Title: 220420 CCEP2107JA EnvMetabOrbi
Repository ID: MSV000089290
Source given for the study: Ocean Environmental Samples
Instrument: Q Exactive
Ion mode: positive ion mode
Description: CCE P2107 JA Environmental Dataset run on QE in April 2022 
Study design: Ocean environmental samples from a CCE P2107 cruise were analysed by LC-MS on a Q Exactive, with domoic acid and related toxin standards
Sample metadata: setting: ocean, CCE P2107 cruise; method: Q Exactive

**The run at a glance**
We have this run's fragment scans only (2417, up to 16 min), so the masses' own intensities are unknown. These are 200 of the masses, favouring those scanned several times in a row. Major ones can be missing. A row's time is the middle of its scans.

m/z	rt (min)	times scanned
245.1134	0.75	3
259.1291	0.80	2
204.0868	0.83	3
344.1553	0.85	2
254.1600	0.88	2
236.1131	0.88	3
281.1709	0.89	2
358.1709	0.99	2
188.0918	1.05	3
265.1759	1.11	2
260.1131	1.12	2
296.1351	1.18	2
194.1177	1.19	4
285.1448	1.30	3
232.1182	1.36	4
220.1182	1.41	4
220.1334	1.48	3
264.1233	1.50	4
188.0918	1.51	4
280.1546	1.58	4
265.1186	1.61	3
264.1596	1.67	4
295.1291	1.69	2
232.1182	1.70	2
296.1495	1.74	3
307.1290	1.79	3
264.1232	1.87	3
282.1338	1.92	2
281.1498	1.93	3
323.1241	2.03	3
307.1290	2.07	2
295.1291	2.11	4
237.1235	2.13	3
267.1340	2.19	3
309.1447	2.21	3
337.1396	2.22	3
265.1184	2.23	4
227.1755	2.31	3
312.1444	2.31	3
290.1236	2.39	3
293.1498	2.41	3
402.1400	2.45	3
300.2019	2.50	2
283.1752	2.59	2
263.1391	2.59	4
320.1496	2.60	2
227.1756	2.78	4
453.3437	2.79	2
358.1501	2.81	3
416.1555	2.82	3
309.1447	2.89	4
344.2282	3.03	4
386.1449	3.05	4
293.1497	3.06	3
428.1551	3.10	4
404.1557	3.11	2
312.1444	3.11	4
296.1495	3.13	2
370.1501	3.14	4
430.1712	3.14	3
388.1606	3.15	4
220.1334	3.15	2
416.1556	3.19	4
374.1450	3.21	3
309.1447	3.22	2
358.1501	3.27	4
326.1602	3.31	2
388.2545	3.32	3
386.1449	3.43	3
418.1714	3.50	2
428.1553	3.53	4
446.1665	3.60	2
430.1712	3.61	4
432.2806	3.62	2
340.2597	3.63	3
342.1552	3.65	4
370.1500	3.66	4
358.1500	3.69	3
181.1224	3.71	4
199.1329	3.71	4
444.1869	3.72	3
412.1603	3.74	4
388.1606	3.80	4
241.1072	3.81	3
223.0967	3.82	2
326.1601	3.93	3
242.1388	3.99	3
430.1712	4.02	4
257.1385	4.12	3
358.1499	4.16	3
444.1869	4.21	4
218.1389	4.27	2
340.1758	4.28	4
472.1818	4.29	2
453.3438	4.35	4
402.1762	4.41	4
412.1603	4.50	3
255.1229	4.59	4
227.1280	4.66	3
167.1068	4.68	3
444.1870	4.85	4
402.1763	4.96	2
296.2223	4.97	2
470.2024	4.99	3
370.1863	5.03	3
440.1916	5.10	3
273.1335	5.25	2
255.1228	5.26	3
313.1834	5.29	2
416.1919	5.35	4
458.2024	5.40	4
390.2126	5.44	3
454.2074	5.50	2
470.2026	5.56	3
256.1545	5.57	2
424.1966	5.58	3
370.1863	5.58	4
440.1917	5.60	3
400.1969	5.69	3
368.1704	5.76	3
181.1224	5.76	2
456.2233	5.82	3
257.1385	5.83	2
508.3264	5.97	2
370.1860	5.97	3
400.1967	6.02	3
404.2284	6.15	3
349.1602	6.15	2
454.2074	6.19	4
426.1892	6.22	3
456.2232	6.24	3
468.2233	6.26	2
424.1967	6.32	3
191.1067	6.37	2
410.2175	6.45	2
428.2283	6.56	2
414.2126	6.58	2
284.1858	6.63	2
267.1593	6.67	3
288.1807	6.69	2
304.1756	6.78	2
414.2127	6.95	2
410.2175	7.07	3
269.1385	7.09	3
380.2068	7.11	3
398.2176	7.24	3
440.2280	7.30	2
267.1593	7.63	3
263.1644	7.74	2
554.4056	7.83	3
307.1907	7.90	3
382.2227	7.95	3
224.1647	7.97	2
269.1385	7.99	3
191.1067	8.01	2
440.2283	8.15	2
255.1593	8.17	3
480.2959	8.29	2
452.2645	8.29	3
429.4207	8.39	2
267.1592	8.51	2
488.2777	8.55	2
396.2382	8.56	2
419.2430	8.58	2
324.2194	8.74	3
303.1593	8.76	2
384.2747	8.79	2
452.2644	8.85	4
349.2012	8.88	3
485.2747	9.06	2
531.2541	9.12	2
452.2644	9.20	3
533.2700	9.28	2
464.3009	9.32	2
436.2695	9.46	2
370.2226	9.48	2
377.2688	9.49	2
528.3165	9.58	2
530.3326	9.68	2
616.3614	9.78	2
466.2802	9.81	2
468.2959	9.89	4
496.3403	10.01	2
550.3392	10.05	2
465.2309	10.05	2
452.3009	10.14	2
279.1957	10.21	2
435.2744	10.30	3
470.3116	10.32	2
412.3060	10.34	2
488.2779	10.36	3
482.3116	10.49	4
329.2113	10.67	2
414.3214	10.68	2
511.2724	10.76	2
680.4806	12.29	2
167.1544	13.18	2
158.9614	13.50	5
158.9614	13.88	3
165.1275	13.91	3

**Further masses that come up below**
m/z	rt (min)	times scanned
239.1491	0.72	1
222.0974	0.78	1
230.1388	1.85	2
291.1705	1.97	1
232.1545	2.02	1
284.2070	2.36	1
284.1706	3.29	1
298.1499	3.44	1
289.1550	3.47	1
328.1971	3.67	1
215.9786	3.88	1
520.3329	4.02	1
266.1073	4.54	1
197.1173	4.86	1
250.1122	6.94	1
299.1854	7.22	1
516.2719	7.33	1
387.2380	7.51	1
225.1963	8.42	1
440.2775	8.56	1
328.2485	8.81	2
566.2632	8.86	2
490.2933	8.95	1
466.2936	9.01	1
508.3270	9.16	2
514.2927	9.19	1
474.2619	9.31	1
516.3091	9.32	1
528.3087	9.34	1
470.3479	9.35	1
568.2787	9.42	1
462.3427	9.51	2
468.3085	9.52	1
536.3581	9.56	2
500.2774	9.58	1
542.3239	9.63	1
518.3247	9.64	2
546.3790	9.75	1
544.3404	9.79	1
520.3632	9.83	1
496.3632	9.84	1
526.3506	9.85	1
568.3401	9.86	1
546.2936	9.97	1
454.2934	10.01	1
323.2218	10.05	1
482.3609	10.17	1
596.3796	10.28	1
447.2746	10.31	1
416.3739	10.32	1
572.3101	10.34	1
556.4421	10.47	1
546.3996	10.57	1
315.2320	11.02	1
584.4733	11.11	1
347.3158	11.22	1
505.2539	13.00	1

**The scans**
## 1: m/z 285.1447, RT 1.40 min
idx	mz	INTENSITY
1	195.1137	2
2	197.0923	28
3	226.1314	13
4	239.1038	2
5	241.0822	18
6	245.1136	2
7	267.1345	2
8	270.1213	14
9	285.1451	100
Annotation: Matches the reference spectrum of Palythene. Formula C13H20N2O5, ion [M+H]+, structure CC=CNC1=C(OC)C(=NCC(=O)O)CC(O)(CO)C1. The spectrum does not separate it from CCC=NC1=C(OC)C(=NCC(=O)O)CC(O)(CO)C1. Compound class: Organic acids and derivatives / Carboxylic acids and derivatives.
Annotated peaks: 195.1137 C10H15N2O2+; 197.0923 C9H13N2O3+; 226.1314 C11H18N2O3+•; 239.1038 C11H15N2O4+; 241.0822 C10H13N2O5+; 267.1345 C13H19N2O4+; 270.1213 C12H18N2O5+•; 285.1451 C13H21N2O5+ precursor

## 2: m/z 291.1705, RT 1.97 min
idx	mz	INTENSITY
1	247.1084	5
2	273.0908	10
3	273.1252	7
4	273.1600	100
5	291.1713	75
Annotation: Tentatively Procaterol, CCC(NC(C)C)C(O)c1ccc(O)c2nc(O)ccc12 or a related isomer (C16H22N2O3, [M+H]+). Confidence 0.61.
Ranked candidates for C16H22N2O3 [M+H]+: Procaterol, CCC(NC(C)C)C(O)c1ccc(O)c2nc(O)ccc12 (38%); CC1CC23NC4CCN2C(=O)CCC32C(CC(=O)C42)C1O (in silico) (3%); none of these (59%)
Annotated peaks: 247.1084 C13H15N2O3+; 273.1600 C16H21N2O2+; 291.1713 C16H23N2O3+ precursor

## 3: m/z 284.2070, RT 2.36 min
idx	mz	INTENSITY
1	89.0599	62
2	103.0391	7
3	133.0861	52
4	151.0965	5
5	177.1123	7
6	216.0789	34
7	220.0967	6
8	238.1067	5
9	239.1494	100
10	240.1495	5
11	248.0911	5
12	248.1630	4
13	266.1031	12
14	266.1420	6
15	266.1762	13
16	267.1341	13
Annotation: Tentatively 3,6,9,12,15-Pentaoxaheptadecan-1-ol, CCOCCOCCOCCOCCOCCO (C12H26O6, [M+NH4]+). Confidence 0.50.
Ranked candidates for C12H26O6 [M+NH4]+: 3,6,9,12,15-Pentaoxaheptadecan-1-ol, CCOCCOCCOCCOCCOCCO (50%); none of these (50%)
Annotated peaks: 89.0599 C4H9O2+; 103.0391 C4H7O3+; 151.0965 C6H15O4+; 239.1494 C10H23O6+

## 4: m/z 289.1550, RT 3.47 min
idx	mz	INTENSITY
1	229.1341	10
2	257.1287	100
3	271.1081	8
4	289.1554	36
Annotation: Tentatively COC(=O)c1ccc(C)cc1C1=NC(C)(C(C)C)C(=O)N1 (C16H20N2O3, [M+H]+). Confidence 0.62.
Ranked candidates for C16H20N2O3 [M+H]+: COC(=O)c1ccc(C)cc1C1=NC(C)(C(C)C)C(=O)N1 (62%); Imazamethabenz methyl (meta), COC(=O)c1cc(C)ccc1C1=NC(C)(C(C)C)C(=O)N1 (16%); Rollipyrrole, C=CC1=C(C)C(=O)NC1(C=C1NC(=O)C(CC)=C1C)OC (6%); CCC1=C(C)C(=O)NC1=Cc1[nH]c(C)c(C(=O)OC)c1C (4%); none of these (12%)
Annotated peaks: 229.1341 C14H17N2O+; 257.1287 C15H17N2O2+; 289.1554 C16H21N2O3+ precursor

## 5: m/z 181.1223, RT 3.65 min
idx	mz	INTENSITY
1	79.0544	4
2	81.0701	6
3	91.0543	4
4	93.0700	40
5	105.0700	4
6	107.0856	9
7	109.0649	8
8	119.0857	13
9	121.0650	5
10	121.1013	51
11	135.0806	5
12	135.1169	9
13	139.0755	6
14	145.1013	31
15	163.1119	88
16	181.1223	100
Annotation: Tentative: Dihydroactinidiolide (C11H16O2, [M+H]+), CC1(C)CCCC2(C)OC(=O)C=C12, or a close isomer. (Benzofurans).
Annotated peaks: 79.0544 C6H7+; 81.0701 C6H9+; 91.0543 C7H7+; 93.0700 C7H9+; 105.0700 C8H9+; 107.0856 C8H11+; 119.0857 C9H11+; 121.0650 C8H9O+; 135.1169 C10H15+; 139.0755 C8H11O2+; 163.1119 C11H15O+; 181.1223 C11H17O2+ precursor

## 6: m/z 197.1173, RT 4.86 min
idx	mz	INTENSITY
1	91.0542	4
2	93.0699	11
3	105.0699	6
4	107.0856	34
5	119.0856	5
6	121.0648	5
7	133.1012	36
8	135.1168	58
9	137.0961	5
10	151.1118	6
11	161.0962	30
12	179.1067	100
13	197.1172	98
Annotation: Level 2: Loliolide | C11H16O3 | [M+H]+ | CC1(C)CC(O)CC2(C)OC(=O)C=C12. Class: Organoheterocyclic compounds / Benzofurans.
Annotated peaks: 91.0542 C7H7+; 93.0699 C7H9+; 105.0699 C8H9+; 107.0856 C8H11+; 119.0856 C9H11+; 121.0648 C8H9O+; 135.1168 C10H15+; 137.0961 C9H13O+; 151.1118 C10H15O+; 161.0962 C11H13O+; 179.1067 C11H15O2+; 197.1172 C11H17O3+ precursor

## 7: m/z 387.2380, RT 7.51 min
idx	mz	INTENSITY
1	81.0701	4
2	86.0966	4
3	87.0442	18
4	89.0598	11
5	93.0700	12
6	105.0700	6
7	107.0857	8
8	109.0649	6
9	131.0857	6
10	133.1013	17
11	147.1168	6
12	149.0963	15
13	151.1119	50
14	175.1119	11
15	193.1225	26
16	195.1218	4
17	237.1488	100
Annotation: Tentatively CCC=CCC1C(=O)CCC1CC(=O)OCCOCCOCCOCCO or a related isomer (C20H34O7, [M+H]+). Confidence 0.51. Likely class: Fatty Acyls.
Ranked candidates for C20H34O7 [M+H]+: CCC=CCC1C(=O)CCC1CC(=O)OCCOCCOCCOCCO (35%); none of these (65%)
Annotated peaks: 81.0701 C6H9+; 87.0442 C4H7O2+; 89.0598 C4H9O2+; 93.0700 C7H9+; 105.0700 C8H9+; 107.0857 C8H11+; 109.0649 C7H9O+; 147.1168 C11H15+; 151.1119 C10H15O+; 175.1119 C12H15O+; 193.1225 C12H17O2+; 237.1488 C14H21O3+

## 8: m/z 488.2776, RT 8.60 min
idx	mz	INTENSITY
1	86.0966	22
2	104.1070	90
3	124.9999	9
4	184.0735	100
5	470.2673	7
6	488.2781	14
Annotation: [M+H]+ of LPC 16:4, C24H42NO7P (rule-based lipid annotation). Double-bond position and branching are not determined.
Annotated peaks: 86.0966 C5H12N+; 104.1070 C5H14NO+; 124.9999 C2H6O4P+; 184.0735 C5H15NO4P+; 470.2673 C24H41NO6P+; 488.2781 C24H43NO7P+ precursor

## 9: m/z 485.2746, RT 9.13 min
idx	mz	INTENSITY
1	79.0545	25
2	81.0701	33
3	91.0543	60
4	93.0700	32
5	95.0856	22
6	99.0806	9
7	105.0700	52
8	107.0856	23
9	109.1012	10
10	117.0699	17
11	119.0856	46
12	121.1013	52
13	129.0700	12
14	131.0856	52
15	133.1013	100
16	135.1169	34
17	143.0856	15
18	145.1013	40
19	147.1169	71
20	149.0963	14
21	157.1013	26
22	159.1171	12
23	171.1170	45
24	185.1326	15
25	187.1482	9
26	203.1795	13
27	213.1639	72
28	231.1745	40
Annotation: Tentatively the lipid MGMG 16:4 (C25H40O9, [M+H]+). Confidence 0.60.
Annotated peaks: 79.0545 C6H7+; 81.0701 C6H9+; 91.0543 C7H7+; 93.0700 C7H9+; 95.0856 C7H11+; 99.0806 C6H11O+; 105.0700 C8H9+; 107.0856 C8H11+; 109.1012 C8H13+; 117.0699 C9H9+; 119.0856 C9H11+; 129.0700 C10H9+; 135.1169 C10H15+; 143.0856 C11H11+; 147.1169 C11H15+; 157.1013 C12H13+; 159.1171 C12H15+; 171.1170 C13H15+; 185.1326 C14H17+; 187.1482 C14H19+; 203.1795 C15H23+; 213.1639 C16H21+; 231.1745 C16H23O+

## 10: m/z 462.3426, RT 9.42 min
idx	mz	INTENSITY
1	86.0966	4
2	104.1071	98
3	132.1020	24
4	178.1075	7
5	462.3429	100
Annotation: Tentatively LDGCC 14:0, CCCCCCCCCCCCCC(=O)OCC(O)COC(OCC[N+](C)(C)C)C(=O)[O-] or a related isomer (C24H47NO7, [M+H]+). Confidence 0.65.
Ranked candidates for C24H47NO7 [M+H]+: LDGCC 14:0, CCCCCCCCCCCCCC(=O)OCC(O)COC(OCC[N+](C)(C)C)C(=O)[O-] (43%); none of these (57%)
Annotated peaks: 86.0966 C5H12N+; 104.1071 C5H14NO+; 132.1020 C6H14NO2+; 178.1075 C7H16NO4+; 462.3429 C24H48NO7+ precursor

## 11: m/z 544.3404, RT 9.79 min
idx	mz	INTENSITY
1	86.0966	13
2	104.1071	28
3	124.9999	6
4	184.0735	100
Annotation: lysophosphatidylcholine; LPC 20:4; C28H50NO7P; [M+H]+. The chain is known only by its carbons and double bonds.
Annotated peaks: 86.0966 C5H12N+; 104.1071 C5H14NO+; 124.9999 C2H6O4P+; 184.0735 C5H15NO4P+

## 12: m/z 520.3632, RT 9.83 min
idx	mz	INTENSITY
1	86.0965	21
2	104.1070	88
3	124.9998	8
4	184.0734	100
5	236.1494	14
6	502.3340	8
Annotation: Lipid: LDGTS 20:5 (C30H49NO6, [M+H]+).
Annotated peaks: 236.1494 C10H22NO5+

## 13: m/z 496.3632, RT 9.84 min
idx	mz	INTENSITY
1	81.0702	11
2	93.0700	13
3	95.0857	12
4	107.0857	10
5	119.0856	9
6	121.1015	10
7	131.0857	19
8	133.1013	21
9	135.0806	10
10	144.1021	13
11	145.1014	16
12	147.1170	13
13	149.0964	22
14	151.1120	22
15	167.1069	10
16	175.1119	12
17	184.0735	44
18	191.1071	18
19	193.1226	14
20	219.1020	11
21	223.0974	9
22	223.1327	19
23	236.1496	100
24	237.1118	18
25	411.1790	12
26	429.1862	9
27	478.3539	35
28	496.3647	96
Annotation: Level 3: LDGTS 18:3 | C28H49NO6 | [M+H]+.
Annotated peaks: 81.0702 C6H9+; 93.0700 C7H9+; 95.0857 C7H11+; 107.0857 C8H11+; 119.0856 C9H11+; 135.0806 C9H11O+; 144.1021 C7H14NO2+; 147.1170 C11H15+; 151.1120 C10H15O+; 167.1069 C10H15O2+; 175.1119 C12H15O+; 191.1071 C12H15O2+; 193.1226 C12H17O2+; 219.1020 C13H15O3+; 223.0974 C12H15O4+; 223.1327 C13H19O3+; 236.1496 C10H22NO5+; 237.1118 C13H17O4+; 478.3539 C28H48NO5+; 496.3647 C28H50NO6+ precursor

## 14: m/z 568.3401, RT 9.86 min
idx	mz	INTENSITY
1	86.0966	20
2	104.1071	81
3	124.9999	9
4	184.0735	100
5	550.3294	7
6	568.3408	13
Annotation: [M+H]+ of LPC 22:6, C30H50NO7P (rule-based lipid annotation).
Annotated peaks: 86.0966 C5H12N+; 104.1071 C5H14NO+; 124.9999 C2H6O4P+; 184.0735 C5H15NO4P+; 550.3294 C30H49NO6P+; 568.3408 C30H51NO7P+ precursor

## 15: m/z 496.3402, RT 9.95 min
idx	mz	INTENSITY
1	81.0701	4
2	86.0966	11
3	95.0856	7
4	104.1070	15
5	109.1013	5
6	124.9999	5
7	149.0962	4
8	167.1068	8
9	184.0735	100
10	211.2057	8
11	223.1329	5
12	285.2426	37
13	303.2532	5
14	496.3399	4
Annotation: lysophosphatidylcholine; LPC 16:0; C24H50NO7P; [M+H]+.
Annotated peaks: 81.0701 C6H9+; 86.0966 C5H12N+; 95.0856 C7H11+; 104.1070 C5H14NO+; 109.1013 C8H13+; 124.9999 C2H6O4P+; 167.1068 C10H15O2+; 184.0735 C5H15NO4P+; 211.2057 C14H27O+; 223.1329 C13H19O3+; 285.2426 C17H33O3+; 303.2532 C17H35O4+; 496.3399 C24H51NO7P+ precursor

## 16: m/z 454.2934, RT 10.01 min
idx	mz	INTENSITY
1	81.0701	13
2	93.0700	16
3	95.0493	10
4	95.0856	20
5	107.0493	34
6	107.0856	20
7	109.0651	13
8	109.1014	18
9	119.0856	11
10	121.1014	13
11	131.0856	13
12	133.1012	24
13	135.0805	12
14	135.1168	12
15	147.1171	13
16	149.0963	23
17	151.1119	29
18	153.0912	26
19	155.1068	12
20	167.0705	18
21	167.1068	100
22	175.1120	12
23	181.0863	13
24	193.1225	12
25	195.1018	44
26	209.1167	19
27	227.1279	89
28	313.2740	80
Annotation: Fragments are those of a lysophosphatidylethanolamine. Mass fits LPE 16:0, C21H44NO7P, as [M+H]+. The spectrum gives chain length, not branching or attachment site.
Annotated peaks: 81.0701 C6H9+; 93.0700 C7H9+; 95.0493 C6H7O+; 95.0856 C7H11+; 107.0493 C7H7O+; 107.0856 C8H11+; 109.0651 C7H9O+; 109.1014 C8H13+; 119.0856 C9H11+; 135.0805 C9H11O+; 135.1168 C10H15+; 147.1171 C11H15+; 151.1119 C10H15O+; 153.0912 C9H13O2+; 155.1068 C9H15O2+; 167.0705 C9H11O3+; 167.1068 C10H15O2+; 175.1120 C12H15O+; 181.0863 C10H13O3+; 193.1225 C12H17O2+; 195.1018 C11H15O3+; 209.1167 C12H17O3+; 227.1279 C12H19O4+; 313.2740 C19H37O3+

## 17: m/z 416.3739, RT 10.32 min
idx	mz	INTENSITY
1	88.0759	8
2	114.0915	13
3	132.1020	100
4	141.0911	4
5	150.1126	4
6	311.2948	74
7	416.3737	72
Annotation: Tentatively CCCCCCCCCCCCCCCCCC(=O)OCCN(CCO)CCO or a related isomer (C24H49NO4, [M+H]+). Confidence 0.64.
Annotated peaks: 88.0759 C4H10NO+; 114.0915 C6H12NO+; 132.1020 C6H14NO2+; 141.0911 C8H13O2+; 150.1126 C6H16NO3+; 311.2948 C20H39O2+; 416.3737 C24H50NO4+ precursor

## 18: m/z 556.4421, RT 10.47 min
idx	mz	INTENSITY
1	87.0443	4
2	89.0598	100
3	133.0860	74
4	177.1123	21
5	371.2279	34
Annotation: [M+NH4]+ of C28H58O9; probably Octaethylene glycol monododecyl ether, CCCCCCCCCCCCOCCOCCOCCOCCOCCOCCOCCOCCO or a near isomer. Confidence 0.75. Likely class: Organooxygen compounds.
Annotated peaks: 87.0443 C4H7O2+; 89.0598 C4H9O2+; 177.1123 C8H17O4+; 371.2279 C16H35O9+

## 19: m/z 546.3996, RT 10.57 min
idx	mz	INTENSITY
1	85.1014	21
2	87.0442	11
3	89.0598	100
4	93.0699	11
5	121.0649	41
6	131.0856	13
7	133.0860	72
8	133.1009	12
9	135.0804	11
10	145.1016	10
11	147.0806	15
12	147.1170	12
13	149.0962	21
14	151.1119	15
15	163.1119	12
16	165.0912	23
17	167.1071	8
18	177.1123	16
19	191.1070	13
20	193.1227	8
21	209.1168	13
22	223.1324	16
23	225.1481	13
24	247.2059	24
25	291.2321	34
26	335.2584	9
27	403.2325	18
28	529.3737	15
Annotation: Tentatively CCCCCCCCCc1ccc(OCCOCCOCCOCCOCCOCCOCCO)cc1 or a related isomer (C29H52O8, [M+NH4]+). Confidence 0.52.
Ranked candidates for C29H52O8 [M+NH4]+: CCCCCCCCCc1ccc(OCCOCCOCCOCCOCCOCCOCCO)cc1 (23%); CCCCCCC(C)(C)c1ccc(OCCOCCOCCOCCOCCOCCOCCO)cc1 (11%); CCCCCCCCCc1ccccc1OCCOCCOCCOCCOCCOCCOCCO (5%); CCC(C)CCC(CC)c1ccc(OCCOCCOCCOCCOCCOCCOCCO)cc1 (4%); none of these (57%)
Annotated peaks: 85.1014 C6H13+; 87.0442 C4H7O2+; 93.0699 C7H9+; 121.0649 C8H9O+; 135.0804 C9H11O+; 147.0806 C10H11O+; 147.1170 C11H15+; 151.1119 C10H15O+; 163.1119 C11H15O+; 165.0912 C10H13O2+; 167.1071 C10H15O2+; 191.1070 C12H15O2+; 193.1227 C12H17O2+; 209.1168 C12H17O3+; 223.1324 C13H19O3+; 225.1481 C13H21O3+; 247.2059 C17H27O+; 291.2321 C19H31O2+; 403.2325 C20H35O8+; 529.3737 C29H53O8+

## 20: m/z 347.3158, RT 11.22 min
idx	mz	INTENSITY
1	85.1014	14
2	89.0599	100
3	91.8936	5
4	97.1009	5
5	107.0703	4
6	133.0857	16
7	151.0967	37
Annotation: [M+H]+ of C20H42O4; probably 2-[2-(2-tetradecoxyethoxy)ethoxy]ethanol, CCCCCCCCCCCCCCOCCOCCOCCO or a near isomer. Confidence 0.72. Likely class: Organooxygen compounds.
Annotated peaks: 85.1014 C6H13+; 97.1009 C7H13+; 107.0703 C4H11O3+; 151.0967 C6H15O4+

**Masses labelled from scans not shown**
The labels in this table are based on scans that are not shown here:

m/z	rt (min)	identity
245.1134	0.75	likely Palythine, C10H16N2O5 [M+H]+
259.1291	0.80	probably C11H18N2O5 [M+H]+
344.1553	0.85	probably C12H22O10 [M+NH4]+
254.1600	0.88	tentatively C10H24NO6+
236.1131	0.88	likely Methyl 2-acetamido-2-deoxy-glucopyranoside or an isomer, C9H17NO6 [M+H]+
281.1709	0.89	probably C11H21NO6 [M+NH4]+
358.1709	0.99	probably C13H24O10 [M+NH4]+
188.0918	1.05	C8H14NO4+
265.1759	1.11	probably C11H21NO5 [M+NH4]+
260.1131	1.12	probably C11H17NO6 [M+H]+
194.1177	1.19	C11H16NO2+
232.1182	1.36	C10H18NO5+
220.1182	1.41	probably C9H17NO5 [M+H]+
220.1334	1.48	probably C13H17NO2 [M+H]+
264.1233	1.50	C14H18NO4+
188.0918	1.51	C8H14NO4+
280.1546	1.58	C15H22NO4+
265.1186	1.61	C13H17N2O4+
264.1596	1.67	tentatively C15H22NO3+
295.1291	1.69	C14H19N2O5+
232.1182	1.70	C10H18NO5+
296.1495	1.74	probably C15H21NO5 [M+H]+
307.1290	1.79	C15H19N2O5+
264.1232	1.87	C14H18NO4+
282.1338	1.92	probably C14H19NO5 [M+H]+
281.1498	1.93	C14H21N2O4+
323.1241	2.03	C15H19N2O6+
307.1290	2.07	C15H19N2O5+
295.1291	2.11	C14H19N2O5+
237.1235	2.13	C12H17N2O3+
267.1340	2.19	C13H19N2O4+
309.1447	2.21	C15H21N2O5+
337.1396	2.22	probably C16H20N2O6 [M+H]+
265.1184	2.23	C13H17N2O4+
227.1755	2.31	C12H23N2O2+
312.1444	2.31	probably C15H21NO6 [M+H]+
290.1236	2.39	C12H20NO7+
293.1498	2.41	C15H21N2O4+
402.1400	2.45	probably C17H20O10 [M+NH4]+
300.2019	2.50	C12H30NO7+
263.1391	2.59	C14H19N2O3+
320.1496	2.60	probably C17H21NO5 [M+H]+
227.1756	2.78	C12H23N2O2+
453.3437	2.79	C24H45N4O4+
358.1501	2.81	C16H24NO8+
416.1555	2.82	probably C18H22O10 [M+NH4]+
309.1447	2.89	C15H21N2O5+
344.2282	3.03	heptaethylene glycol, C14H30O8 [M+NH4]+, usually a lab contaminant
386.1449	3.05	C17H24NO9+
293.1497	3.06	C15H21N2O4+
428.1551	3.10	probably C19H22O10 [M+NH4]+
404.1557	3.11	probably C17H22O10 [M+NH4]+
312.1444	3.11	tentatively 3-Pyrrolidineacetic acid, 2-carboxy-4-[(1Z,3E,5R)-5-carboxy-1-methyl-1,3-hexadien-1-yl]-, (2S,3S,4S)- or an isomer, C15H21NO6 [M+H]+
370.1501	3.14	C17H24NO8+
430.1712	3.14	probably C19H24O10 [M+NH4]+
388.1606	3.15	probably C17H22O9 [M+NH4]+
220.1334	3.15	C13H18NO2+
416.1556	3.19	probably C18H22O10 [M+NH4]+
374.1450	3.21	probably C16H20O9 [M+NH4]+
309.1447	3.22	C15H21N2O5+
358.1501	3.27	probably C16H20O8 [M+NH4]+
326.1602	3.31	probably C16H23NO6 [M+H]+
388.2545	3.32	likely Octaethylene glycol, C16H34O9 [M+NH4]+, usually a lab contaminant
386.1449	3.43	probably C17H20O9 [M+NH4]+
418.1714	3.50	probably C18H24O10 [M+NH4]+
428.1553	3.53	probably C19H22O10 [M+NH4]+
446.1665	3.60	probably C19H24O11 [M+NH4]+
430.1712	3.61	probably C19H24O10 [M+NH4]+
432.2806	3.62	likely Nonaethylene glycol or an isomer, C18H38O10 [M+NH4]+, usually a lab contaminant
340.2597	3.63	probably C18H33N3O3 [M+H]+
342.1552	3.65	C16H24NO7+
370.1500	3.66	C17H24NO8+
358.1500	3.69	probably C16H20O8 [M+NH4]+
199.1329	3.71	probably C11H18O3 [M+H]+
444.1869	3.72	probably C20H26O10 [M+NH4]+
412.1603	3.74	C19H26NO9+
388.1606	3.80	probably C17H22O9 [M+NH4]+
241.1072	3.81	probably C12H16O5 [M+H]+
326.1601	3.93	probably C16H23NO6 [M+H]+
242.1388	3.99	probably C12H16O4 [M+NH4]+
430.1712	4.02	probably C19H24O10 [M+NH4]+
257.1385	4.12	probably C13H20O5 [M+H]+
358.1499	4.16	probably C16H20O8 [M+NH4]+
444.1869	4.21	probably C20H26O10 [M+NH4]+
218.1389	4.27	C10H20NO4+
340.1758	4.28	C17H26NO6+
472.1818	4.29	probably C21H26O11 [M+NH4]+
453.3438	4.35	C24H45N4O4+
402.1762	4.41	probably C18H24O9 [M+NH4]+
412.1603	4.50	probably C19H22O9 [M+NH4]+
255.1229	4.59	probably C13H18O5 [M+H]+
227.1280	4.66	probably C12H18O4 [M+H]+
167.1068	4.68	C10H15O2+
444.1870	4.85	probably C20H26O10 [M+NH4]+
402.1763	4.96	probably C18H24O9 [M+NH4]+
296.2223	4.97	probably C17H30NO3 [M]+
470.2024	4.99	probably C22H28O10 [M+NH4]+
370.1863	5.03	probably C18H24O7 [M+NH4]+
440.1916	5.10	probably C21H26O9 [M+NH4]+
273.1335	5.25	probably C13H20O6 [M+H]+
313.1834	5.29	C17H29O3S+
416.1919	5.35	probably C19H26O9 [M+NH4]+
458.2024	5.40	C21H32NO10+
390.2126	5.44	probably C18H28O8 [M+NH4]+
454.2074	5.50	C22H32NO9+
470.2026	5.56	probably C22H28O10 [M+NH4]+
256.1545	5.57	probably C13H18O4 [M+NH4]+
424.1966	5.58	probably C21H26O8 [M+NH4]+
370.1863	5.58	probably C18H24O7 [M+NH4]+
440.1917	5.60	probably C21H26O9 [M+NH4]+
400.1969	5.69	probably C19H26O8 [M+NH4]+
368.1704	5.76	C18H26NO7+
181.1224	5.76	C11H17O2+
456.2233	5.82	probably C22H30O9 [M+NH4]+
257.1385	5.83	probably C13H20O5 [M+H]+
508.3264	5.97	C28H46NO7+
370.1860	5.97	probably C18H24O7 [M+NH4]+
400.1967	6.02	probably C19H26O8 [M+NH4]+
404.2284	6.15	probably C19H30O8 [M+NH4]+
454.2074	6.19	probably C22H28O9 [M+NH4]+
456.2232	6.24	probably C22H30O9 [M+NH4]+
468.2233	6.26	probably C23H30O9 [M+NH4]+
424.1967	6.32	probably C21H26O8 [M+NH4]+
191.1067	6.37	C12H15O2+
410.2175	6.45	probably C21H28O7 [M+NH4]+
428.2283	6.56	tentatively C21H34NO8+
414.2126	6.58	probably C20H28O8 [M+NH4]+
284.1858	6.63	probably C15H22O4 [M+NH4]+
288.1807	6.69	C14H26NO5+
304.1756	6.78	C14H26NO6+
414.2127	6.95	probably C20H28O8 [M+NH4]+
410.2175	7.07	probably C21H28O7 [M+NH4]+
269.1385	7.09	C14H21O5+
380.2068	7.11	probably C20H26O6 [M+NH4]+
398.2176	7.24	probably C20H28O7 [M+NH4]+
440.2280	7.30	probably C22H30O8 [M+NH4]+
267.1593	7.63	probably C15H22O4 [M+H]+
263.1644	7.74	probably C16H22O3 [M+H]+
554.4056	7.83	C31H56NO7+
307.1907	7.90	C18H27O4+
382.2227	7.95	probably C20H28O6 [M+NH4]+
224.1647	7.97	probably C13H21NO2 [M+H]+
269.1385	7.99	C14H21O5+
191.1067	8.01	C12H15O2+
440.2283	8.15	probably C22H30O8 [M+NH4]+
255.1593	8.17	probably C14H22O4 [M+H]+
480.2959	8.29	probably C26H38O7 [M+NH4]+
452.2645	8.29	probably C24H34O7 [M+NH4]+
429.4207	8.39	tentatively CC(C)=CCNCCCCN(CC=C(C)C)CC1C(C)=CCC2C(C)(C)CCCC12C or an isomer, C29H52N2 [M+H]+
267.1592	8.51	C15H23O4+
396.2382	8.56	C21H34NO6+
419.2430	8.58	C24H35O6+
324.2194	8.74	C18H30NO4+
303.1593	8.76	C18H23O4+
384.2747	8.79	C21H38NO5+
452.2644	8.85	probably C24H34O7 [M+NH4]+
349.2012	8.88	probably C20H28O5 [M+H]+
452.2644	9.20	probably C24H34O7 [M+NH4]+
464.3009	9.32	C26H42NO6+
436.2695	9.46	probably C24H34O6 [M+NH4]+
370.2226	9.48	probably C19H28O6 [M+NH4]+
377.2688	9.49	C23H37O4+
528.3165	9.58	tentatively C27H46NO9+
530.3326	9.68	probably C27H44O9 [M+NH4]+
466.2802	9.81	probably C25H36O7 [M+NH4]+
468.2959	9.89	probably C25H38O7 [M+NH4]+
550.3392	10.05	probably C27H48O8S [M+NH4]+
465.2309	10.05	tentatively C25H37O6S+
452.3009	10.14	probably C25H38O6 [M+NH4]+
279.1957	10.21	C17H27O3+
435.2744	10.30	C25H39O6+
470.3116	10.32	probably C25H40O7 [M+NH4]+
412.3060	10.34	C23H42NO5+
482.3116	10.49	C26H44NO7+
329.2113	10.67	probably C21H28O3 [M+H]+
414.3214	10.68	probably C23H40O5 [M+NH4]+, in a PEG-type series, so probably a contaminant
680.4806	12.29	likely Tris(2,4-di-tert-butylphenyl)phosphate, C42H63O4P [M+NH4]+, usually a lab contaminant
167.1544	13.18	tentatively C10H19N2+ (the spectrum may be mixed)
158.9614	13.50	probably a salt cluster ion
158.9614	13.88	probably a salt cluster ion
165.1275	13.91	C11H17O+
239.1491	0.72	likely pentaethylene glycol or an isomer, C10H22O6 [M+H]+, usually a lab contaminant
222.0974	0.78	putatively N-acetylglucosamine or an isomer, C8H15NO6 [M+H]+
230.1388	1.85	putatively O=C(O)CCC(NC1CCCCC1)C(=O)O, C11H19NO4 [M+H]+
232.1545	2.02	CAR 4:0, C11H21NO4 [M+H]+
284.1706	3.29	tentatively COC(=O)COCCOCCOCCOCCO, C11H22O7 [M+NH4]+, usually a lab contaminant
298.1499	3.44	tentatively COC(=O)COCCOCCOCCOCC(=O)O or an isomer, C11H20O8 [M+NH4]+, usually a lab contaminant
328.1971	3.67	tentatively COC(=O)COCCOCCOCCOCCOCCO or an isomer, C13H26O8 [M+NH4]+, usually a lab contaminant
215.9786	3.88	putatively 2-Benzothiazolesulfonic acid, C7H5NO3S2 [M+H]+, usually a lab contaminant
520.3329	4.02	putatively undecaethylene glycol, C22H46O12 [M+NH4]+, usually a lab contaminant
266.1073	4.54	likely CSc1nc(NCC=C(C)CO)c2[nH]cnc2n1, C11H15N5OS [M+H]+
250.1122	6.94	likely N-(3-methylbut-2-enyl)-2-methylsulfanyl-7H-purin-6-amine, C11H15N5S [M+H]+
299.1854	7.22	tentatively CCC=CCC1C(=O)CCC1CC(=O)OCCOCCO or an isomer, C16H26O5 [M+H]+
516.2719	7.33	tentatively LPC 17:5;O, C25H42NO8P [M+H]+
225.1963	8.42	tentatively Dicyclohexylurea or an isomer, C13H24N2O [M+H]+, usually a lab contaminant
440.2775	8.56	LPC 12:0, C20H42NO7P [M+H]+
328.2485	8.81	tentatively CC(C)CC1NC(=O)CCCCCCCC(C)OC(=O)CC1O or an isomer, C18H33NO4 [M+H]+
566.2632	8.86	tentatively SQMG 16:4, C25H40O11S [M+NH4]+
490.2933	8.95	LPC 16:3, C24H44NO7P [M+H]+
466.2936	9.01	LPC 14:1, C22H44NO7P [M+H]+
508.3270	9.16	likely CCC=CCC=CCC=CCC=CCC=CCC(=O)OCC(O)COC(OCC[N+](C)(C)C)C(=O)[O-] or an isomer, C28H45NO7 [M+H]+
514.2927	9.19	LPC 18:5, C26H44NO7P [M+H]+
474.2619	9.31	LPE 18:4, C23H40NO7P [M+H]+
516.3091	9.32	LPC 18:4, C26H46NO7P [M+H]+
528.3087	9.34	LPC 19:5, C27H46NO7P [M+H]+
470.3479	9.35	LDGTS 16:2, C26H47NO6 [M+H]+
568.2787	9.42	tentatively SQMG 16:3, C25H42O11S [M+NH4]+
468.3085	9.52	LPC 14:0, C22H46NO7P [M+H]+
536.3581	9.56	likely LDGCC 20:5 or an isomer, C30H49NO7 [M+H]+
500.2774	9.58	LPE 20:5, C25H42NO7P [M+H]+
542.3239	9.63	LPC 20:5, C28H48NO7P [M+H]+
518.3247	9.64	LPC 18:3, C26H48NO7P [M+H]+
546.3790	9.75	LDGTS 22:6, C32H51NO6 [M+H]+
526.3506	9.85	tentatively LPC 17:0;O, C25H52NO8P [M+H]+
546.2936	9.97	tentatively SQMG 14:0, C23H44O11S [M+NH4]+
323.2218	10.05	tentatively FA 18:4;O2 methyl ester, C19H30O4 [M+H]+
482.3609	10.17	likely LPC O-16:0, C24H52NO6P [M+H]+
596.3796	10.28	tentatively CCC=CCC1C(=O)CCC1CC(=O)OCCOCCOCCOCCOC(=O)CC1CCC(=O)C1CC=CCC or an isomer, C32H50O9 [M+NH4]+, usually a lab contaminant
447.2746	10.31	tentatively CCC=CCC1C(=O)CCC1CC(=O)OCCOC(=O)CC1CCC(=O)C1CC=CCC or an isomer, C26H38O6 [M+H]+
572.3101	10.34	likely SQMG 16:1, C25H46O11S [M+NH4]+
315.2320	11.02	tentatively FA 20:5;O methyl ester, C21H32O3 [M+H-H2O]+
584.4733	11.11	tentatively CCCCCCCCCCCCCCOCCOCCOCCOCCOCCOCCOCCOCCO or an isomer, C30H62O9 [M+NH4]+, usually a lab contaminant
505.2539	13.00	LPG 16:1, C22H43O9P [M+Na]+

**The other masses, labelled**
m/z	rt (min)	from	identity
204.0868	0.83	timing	probably [M+H-H2O]+ of the molecule that gives 222.0974 (putatively N-acetylglucosamine or an isomer)
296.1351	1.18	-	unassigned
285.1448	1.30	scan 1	putatively Palythene or an isomer, C13H20N2O5 [M+H]+
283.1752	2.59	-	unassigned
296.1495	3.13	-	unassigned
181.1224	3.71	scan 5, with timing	tentatively Dihydroactinidiolide or an isomer, C11H16O2 [M+H]+, though it may just be [M+H-H2O]+ of the molecule that gives 199.1329 (C11H18O3)
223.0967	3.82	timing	probably [M+H-H2O]+ of the molecule that gives 241.1072 (C12H16O5)
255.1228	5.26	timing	probably [M+H-H2O]+ of the molecule that gives 273.1335 (C13H20O6)
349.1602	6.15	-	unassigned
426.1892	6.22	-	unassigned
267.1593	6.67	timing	probably [M+H]+ of the molecule that gives 284.1858 (C15H22O4)
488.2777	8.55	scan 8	LPC 16:4, C24H42NO7P [M+H]+
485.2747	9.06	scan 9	tentatively MGMG 16:4, C25H40O9 [M+H]+
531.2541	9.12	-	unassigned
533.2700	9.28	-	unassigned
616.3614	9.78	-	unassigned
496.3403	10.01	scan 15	LPC 16:0, C24H50NO7P [M+H]+
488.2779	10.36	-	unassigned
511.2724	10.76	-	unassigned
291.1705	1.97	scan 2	tentatively Procaterol or an isomer, C16H22N2O3 [M+H]+
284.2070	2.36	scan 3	tentatively 3,6,9,12,15-Pentaoxaheptadecan-1-ol, C12H26O6 [M+NH4]+, usually a lab contaminant
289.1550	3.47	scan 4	tentatively COC(=O)c1ccc(C)cc1C1=NC(C)(C(C)C)C(=O)N1, C16H20N2O3 [M+H]+
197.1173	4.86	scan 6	putatively Loliolide, C11H16O3 [M+H]+
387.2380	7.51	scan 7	tentatively CCC=CCC1C(=O)CCC1CC(=O)OCCOCCOCCOCCO or an isomer, C20H34O7 [M+H]+, usually a lab contaminant
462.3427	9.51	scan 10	tentatively LDGCC 14:0 or an isomer, C24H47NO7 [M+H]+
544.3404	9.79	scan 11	LPC 20:4, C28H50NO7P [M+H]+
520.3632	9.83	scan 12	LDGTS 20:5, C30H49NO6 [M+H]+
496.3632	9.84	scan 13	LDGTS 18:3, C28H49NO6 [M+H]+
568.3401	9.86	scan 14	LPC 22:6, C30H50NO7P [M+H]+
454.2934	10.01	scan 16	LPE 16:0, C21H44NO7P [M+H]+
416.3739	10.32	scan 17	tentatively CCCCCCCCCCCCCCCCCC(=O)OCCN(CCO)CCO or an isomer, C24H49NO4 [M+H]+, usually a lab contaminant
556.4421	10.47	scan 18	likely Octaethylene glycol monododecyl ether or an isomer, C28H58O9 [M+NH4]+, usually a lab contaminant
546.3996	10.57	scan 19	tentatively CCCCCCCCCc1ccc(OCCOCCOCCOCCOCCOCCOCCO)cc1 or an isomer, C29H52O8 [M+NH4]+, usually a lab contaminant
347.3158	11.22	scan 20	likely 2-[2-(2-tetradecoxyethoxy)ethoxy]ethanol or an isomer, C20H42O4 [M+H]+, usually a lab contaminant

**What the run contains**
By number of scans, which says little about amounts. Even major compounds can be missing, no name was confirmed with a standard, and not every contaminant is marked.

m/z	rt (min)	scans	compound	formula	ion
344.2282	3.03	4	heptaethylene glycol, usually a lab contaminant	C14H30O8	[M+NH4]+
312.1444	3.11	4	tentatively 3-Pyrrolidineacetic acid, 2-carboxy-4-[(1Z,3E,5R)-5-carboxy-1-methyl-1,3-hexadien-1-yl]-, (2S,3S,4S)- or an isomer	C15H21NO6	[M+H]+
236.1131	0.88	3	likely Methyl 2-acetamido-2-deoxy-glucopyranoside or an isomer	C9H17NO6	[M+H]+
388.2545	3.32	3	likely Octaethylene glycol, usually a lab contaminant	C16H34O9	[M+NH4]+
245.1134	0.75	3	likely Palythine	C10H16N2O5	[M+H]+
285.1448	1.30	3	putatively Palythene or an isomer	C13H20N2O5	[M+H]+
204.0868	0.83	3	putatively N-acetylglucosamine or an isomer	C8H15NO6	probably [M+H-H2O]+
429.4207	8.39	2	tentatively CC(C)=CCNCCCCN(CC=C(C)C)CC1C(C)=CCC2C(C)(C)CCCC12C or an isomer	C29H52N2	[M+H]+
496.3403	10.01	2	LPC 16:0	C24H50NO7P	[M+H]+
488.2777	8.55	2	LPC 16:4	C24H42NO7P	[M+H]+
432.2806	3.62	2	likely Nonaethylene glycol or an isomer, usually a lab contaminant	C18H38O10	[M+NH4]+
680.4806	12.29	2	likely Tris(2,4-di-tert-butylphenyl)phosphate, usually a lab contaminant	C42H63O4P	[M+NH4]+
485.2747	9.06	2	tentatively MGMG 16:4	C25H40O9	[M+H]+
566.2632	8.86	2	tentatively SQMG 16:4	C25H40O11S	[M+NH4]+
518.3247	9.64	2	LPC 18:3	C26H48NO7P	[M+H]+
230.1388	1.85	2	putatively O=C(O)CCC(NC1CCCCC1)C(=O)O	C11H19NO4	[M+H]+
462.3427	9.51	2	tentatively LDGCC 14:0 or an isomer	C24H47NO7	[M+H]+
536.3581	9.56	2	likely LDGCC 20:5 or an isomer	C30H49NO7	[M+H]+
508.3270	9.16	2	likely CCC=CCC=CCC=CCC=CCC=CCC(=O)OCC(O)COC(OCC[N+](C)(C)C)C(=O)[O-] or an isomer	C28H45NO7	[M+H]+
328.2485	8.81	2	tentatively CC(C)CC1NC(=O)CCCCCCCC(C)OC(=O)CC1O or an isomer	C18H33NO4	[M+H]+
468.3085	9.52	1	LPC 14:0	C22H46NO7P	[M+H]+
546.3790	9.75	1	LDGTS 22:6	C32H51NO6	[M+H]+
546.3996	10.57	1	tentatively CCCCCCCCCc1ccc(OCCOCCOCCOCCOCCOCCOCCO)cc1 or an isomer, usually a lab contaminant	C29H52O8	[M+NH4]+
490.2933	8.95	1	LPC 16:3	C24H44NO7P	[M+H]+
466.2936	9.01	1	LPC 14:1	C22H44NO7P	[M+H]+
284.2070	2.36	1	tentatively 3,6,9,12,15-Pentaoxaheptadecan-1-ol, usually a lab contaminant	C12H26O6	[M+NH4]+
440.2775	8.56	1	LPC 12:0	C20H42NO7P	[M+H]+
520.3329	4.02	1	putatively undecaethylene glycol, usually a lab contaminant	C22H46O12	[M+NH4]+
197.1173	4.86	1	putatively Loliolide	C11H16O3	[M+H]+
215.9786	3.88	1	putatively 2-Benzothiazolesulfonic acid, usually a lab contaminant	C7H5NO3S2	[M+H]+
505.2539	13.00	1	LPG 16:1	C22H43O9P	[M+Na]+
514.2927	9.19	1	LPC 18:5	C26H44NO7P	[M+H]+
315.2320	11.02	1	tentatively FA 20:5;O methyl ester	C21H32O3	[M+H-H2O]+
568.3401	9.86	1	LPC 22:6	C30H50NO7P	[M+H]+
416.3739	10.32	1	tentatively CCCCCCCCCCCCCCCCCC(=O)OCCN(CCO)CCO or an isomer, usually a lab contaminant	C24H49NO4	[M+H]+
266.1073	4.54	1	likely CSc1nc(NCC=C(C)CO)c2[nH]cnc2n1	C11H15N5OS	[M+H]+
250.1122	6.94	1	likely N-(3-methylbut-2-enyl)-2-methylsulfanyl-7H-purin-6-amine	C11H15N5S	[M+H]+
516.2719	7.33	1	tentatively LPC 17:5;O	C25H42NO8P	[M+H]+
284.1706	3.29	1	tentatively COC(=O)COCCOCCOCCOCCO, usually a lab contaminant	C11H22O7	[M+NH4]+
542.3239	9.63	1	LPC 20:5	C28H48NO7P	[M+H]+
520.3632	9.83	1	LDGTS 20:5	C30H49NO6	[M+H]+
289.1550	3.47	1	tentatively COC(=O)c1ccc(C)cc1C1=NC(C)(C(C)C)C(=O)N1	C16H20N2O3	[M+H]+
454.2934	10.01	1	LPE 16:0	C21H44NO7P	[M+H]+
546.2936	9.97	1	tentatively SQMG 14:0	C23H44O11S	[M+NH4]+
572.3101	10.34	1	likely SQMG 16:1	C25H46O11S	[M+NH4]+
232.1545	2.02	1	CAR 4:0	C11H21NO4	[M+H]+
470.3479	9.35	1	LDGTS 16:2	C26H47NO6	[M+H]+
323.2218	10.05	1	tentatively FA 18:4;O2 methyl ester	C19H30O4	[M+H]+
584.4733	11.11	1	tentatively CCCCCCCCCCCCCCOCCOCCOCCOCCOCCOCCOCCOCCO or an isomer, usually a lab contaminant	C30H62O9	[M+NH4]+
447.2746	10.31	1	tentatively CCC=CCC1C(=O)CCC1CC(=O)OCCOC(=O)CC1CCC(=O)C1CC=CCC or an isomer	C26H38O6	[M+H]+
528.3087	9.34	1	LPC 19:5	C27H46NO7P	[M+H]+
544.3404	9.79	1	LPC 20:4	C28H50NO7P	[M+H]+
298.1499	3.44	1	tentatively COC(=O)COCCOCCOCCOCC(=O)O or an isomer, usually a lab contaminant	C11H20O8	[M+NH4]+
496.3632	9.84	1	LDGTS 18:3	C28H49NO6	[M+H]+
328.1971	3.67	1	tentatively COC(=O)COCCOCCOCCOCCOCCO or an isomer, usually a lab contaminant	C13H26O8	[M+NH4]+
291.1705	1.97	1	tentatively Procaterol or an isomer	C16H22N2O3	[M+H]+
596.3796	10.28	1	tentatively CCC=CCC1C(=O)CCC1CC(=O)OCCOCCOCCOCCOC(=O)CC1CCC(=O)C1CC=CCC or an isomer, usually a lab contaminant	C32H50O9	[M+NH4]+
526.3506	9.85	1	tentatively LPC 17:0;O	C25H52NO8P	[M+H]+
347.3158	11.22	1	likely 2-[2-(2-tetradecoxyethoxy)ethoxy]ethanol or an isomer, usually a lab contaminant	C20H42O4	[M+H]+
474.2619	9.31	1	LPE 18:4	C23H40NO7P	[M+H]+
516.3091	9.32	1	LPC 18:4	C26H46NO7P	[M+H]+
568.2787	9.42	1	tentatively SQMG 16:3	C25H42O11S	[M+NH4]+
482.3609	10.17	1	likely LPC O-16:0	C24H52NO6P	[M+H]+
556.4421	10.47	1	likely Octaethylene glycol monododecyl ether or an isomer, usually a lab contaminant	C28H58O9	[M+NH4]+
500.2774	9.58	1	LPE 20:5	C25H42NO7P	[M+H]+
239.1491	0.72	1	likely pentaethylene glycol or an isomer, usually a lab contaminant	C10H22O6	[M+H]+
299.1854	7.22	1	tentatively CCC=CCC1C(=O)CCC1CC(=O)OCCOCCO or an isomer	C16H26O5	[M+H]+
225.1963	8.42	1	tentatively Dicyclohexylurea or an isomer, usually a lab contaminant	C13H24N2O	[M+H]+
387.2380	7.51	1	tentatively CCC=CCC1C(=O)CCC1CC(=O)OCCOCCOCCOCCO or an isomer, usually a lab contaminant	C20H34O7	[M+H]+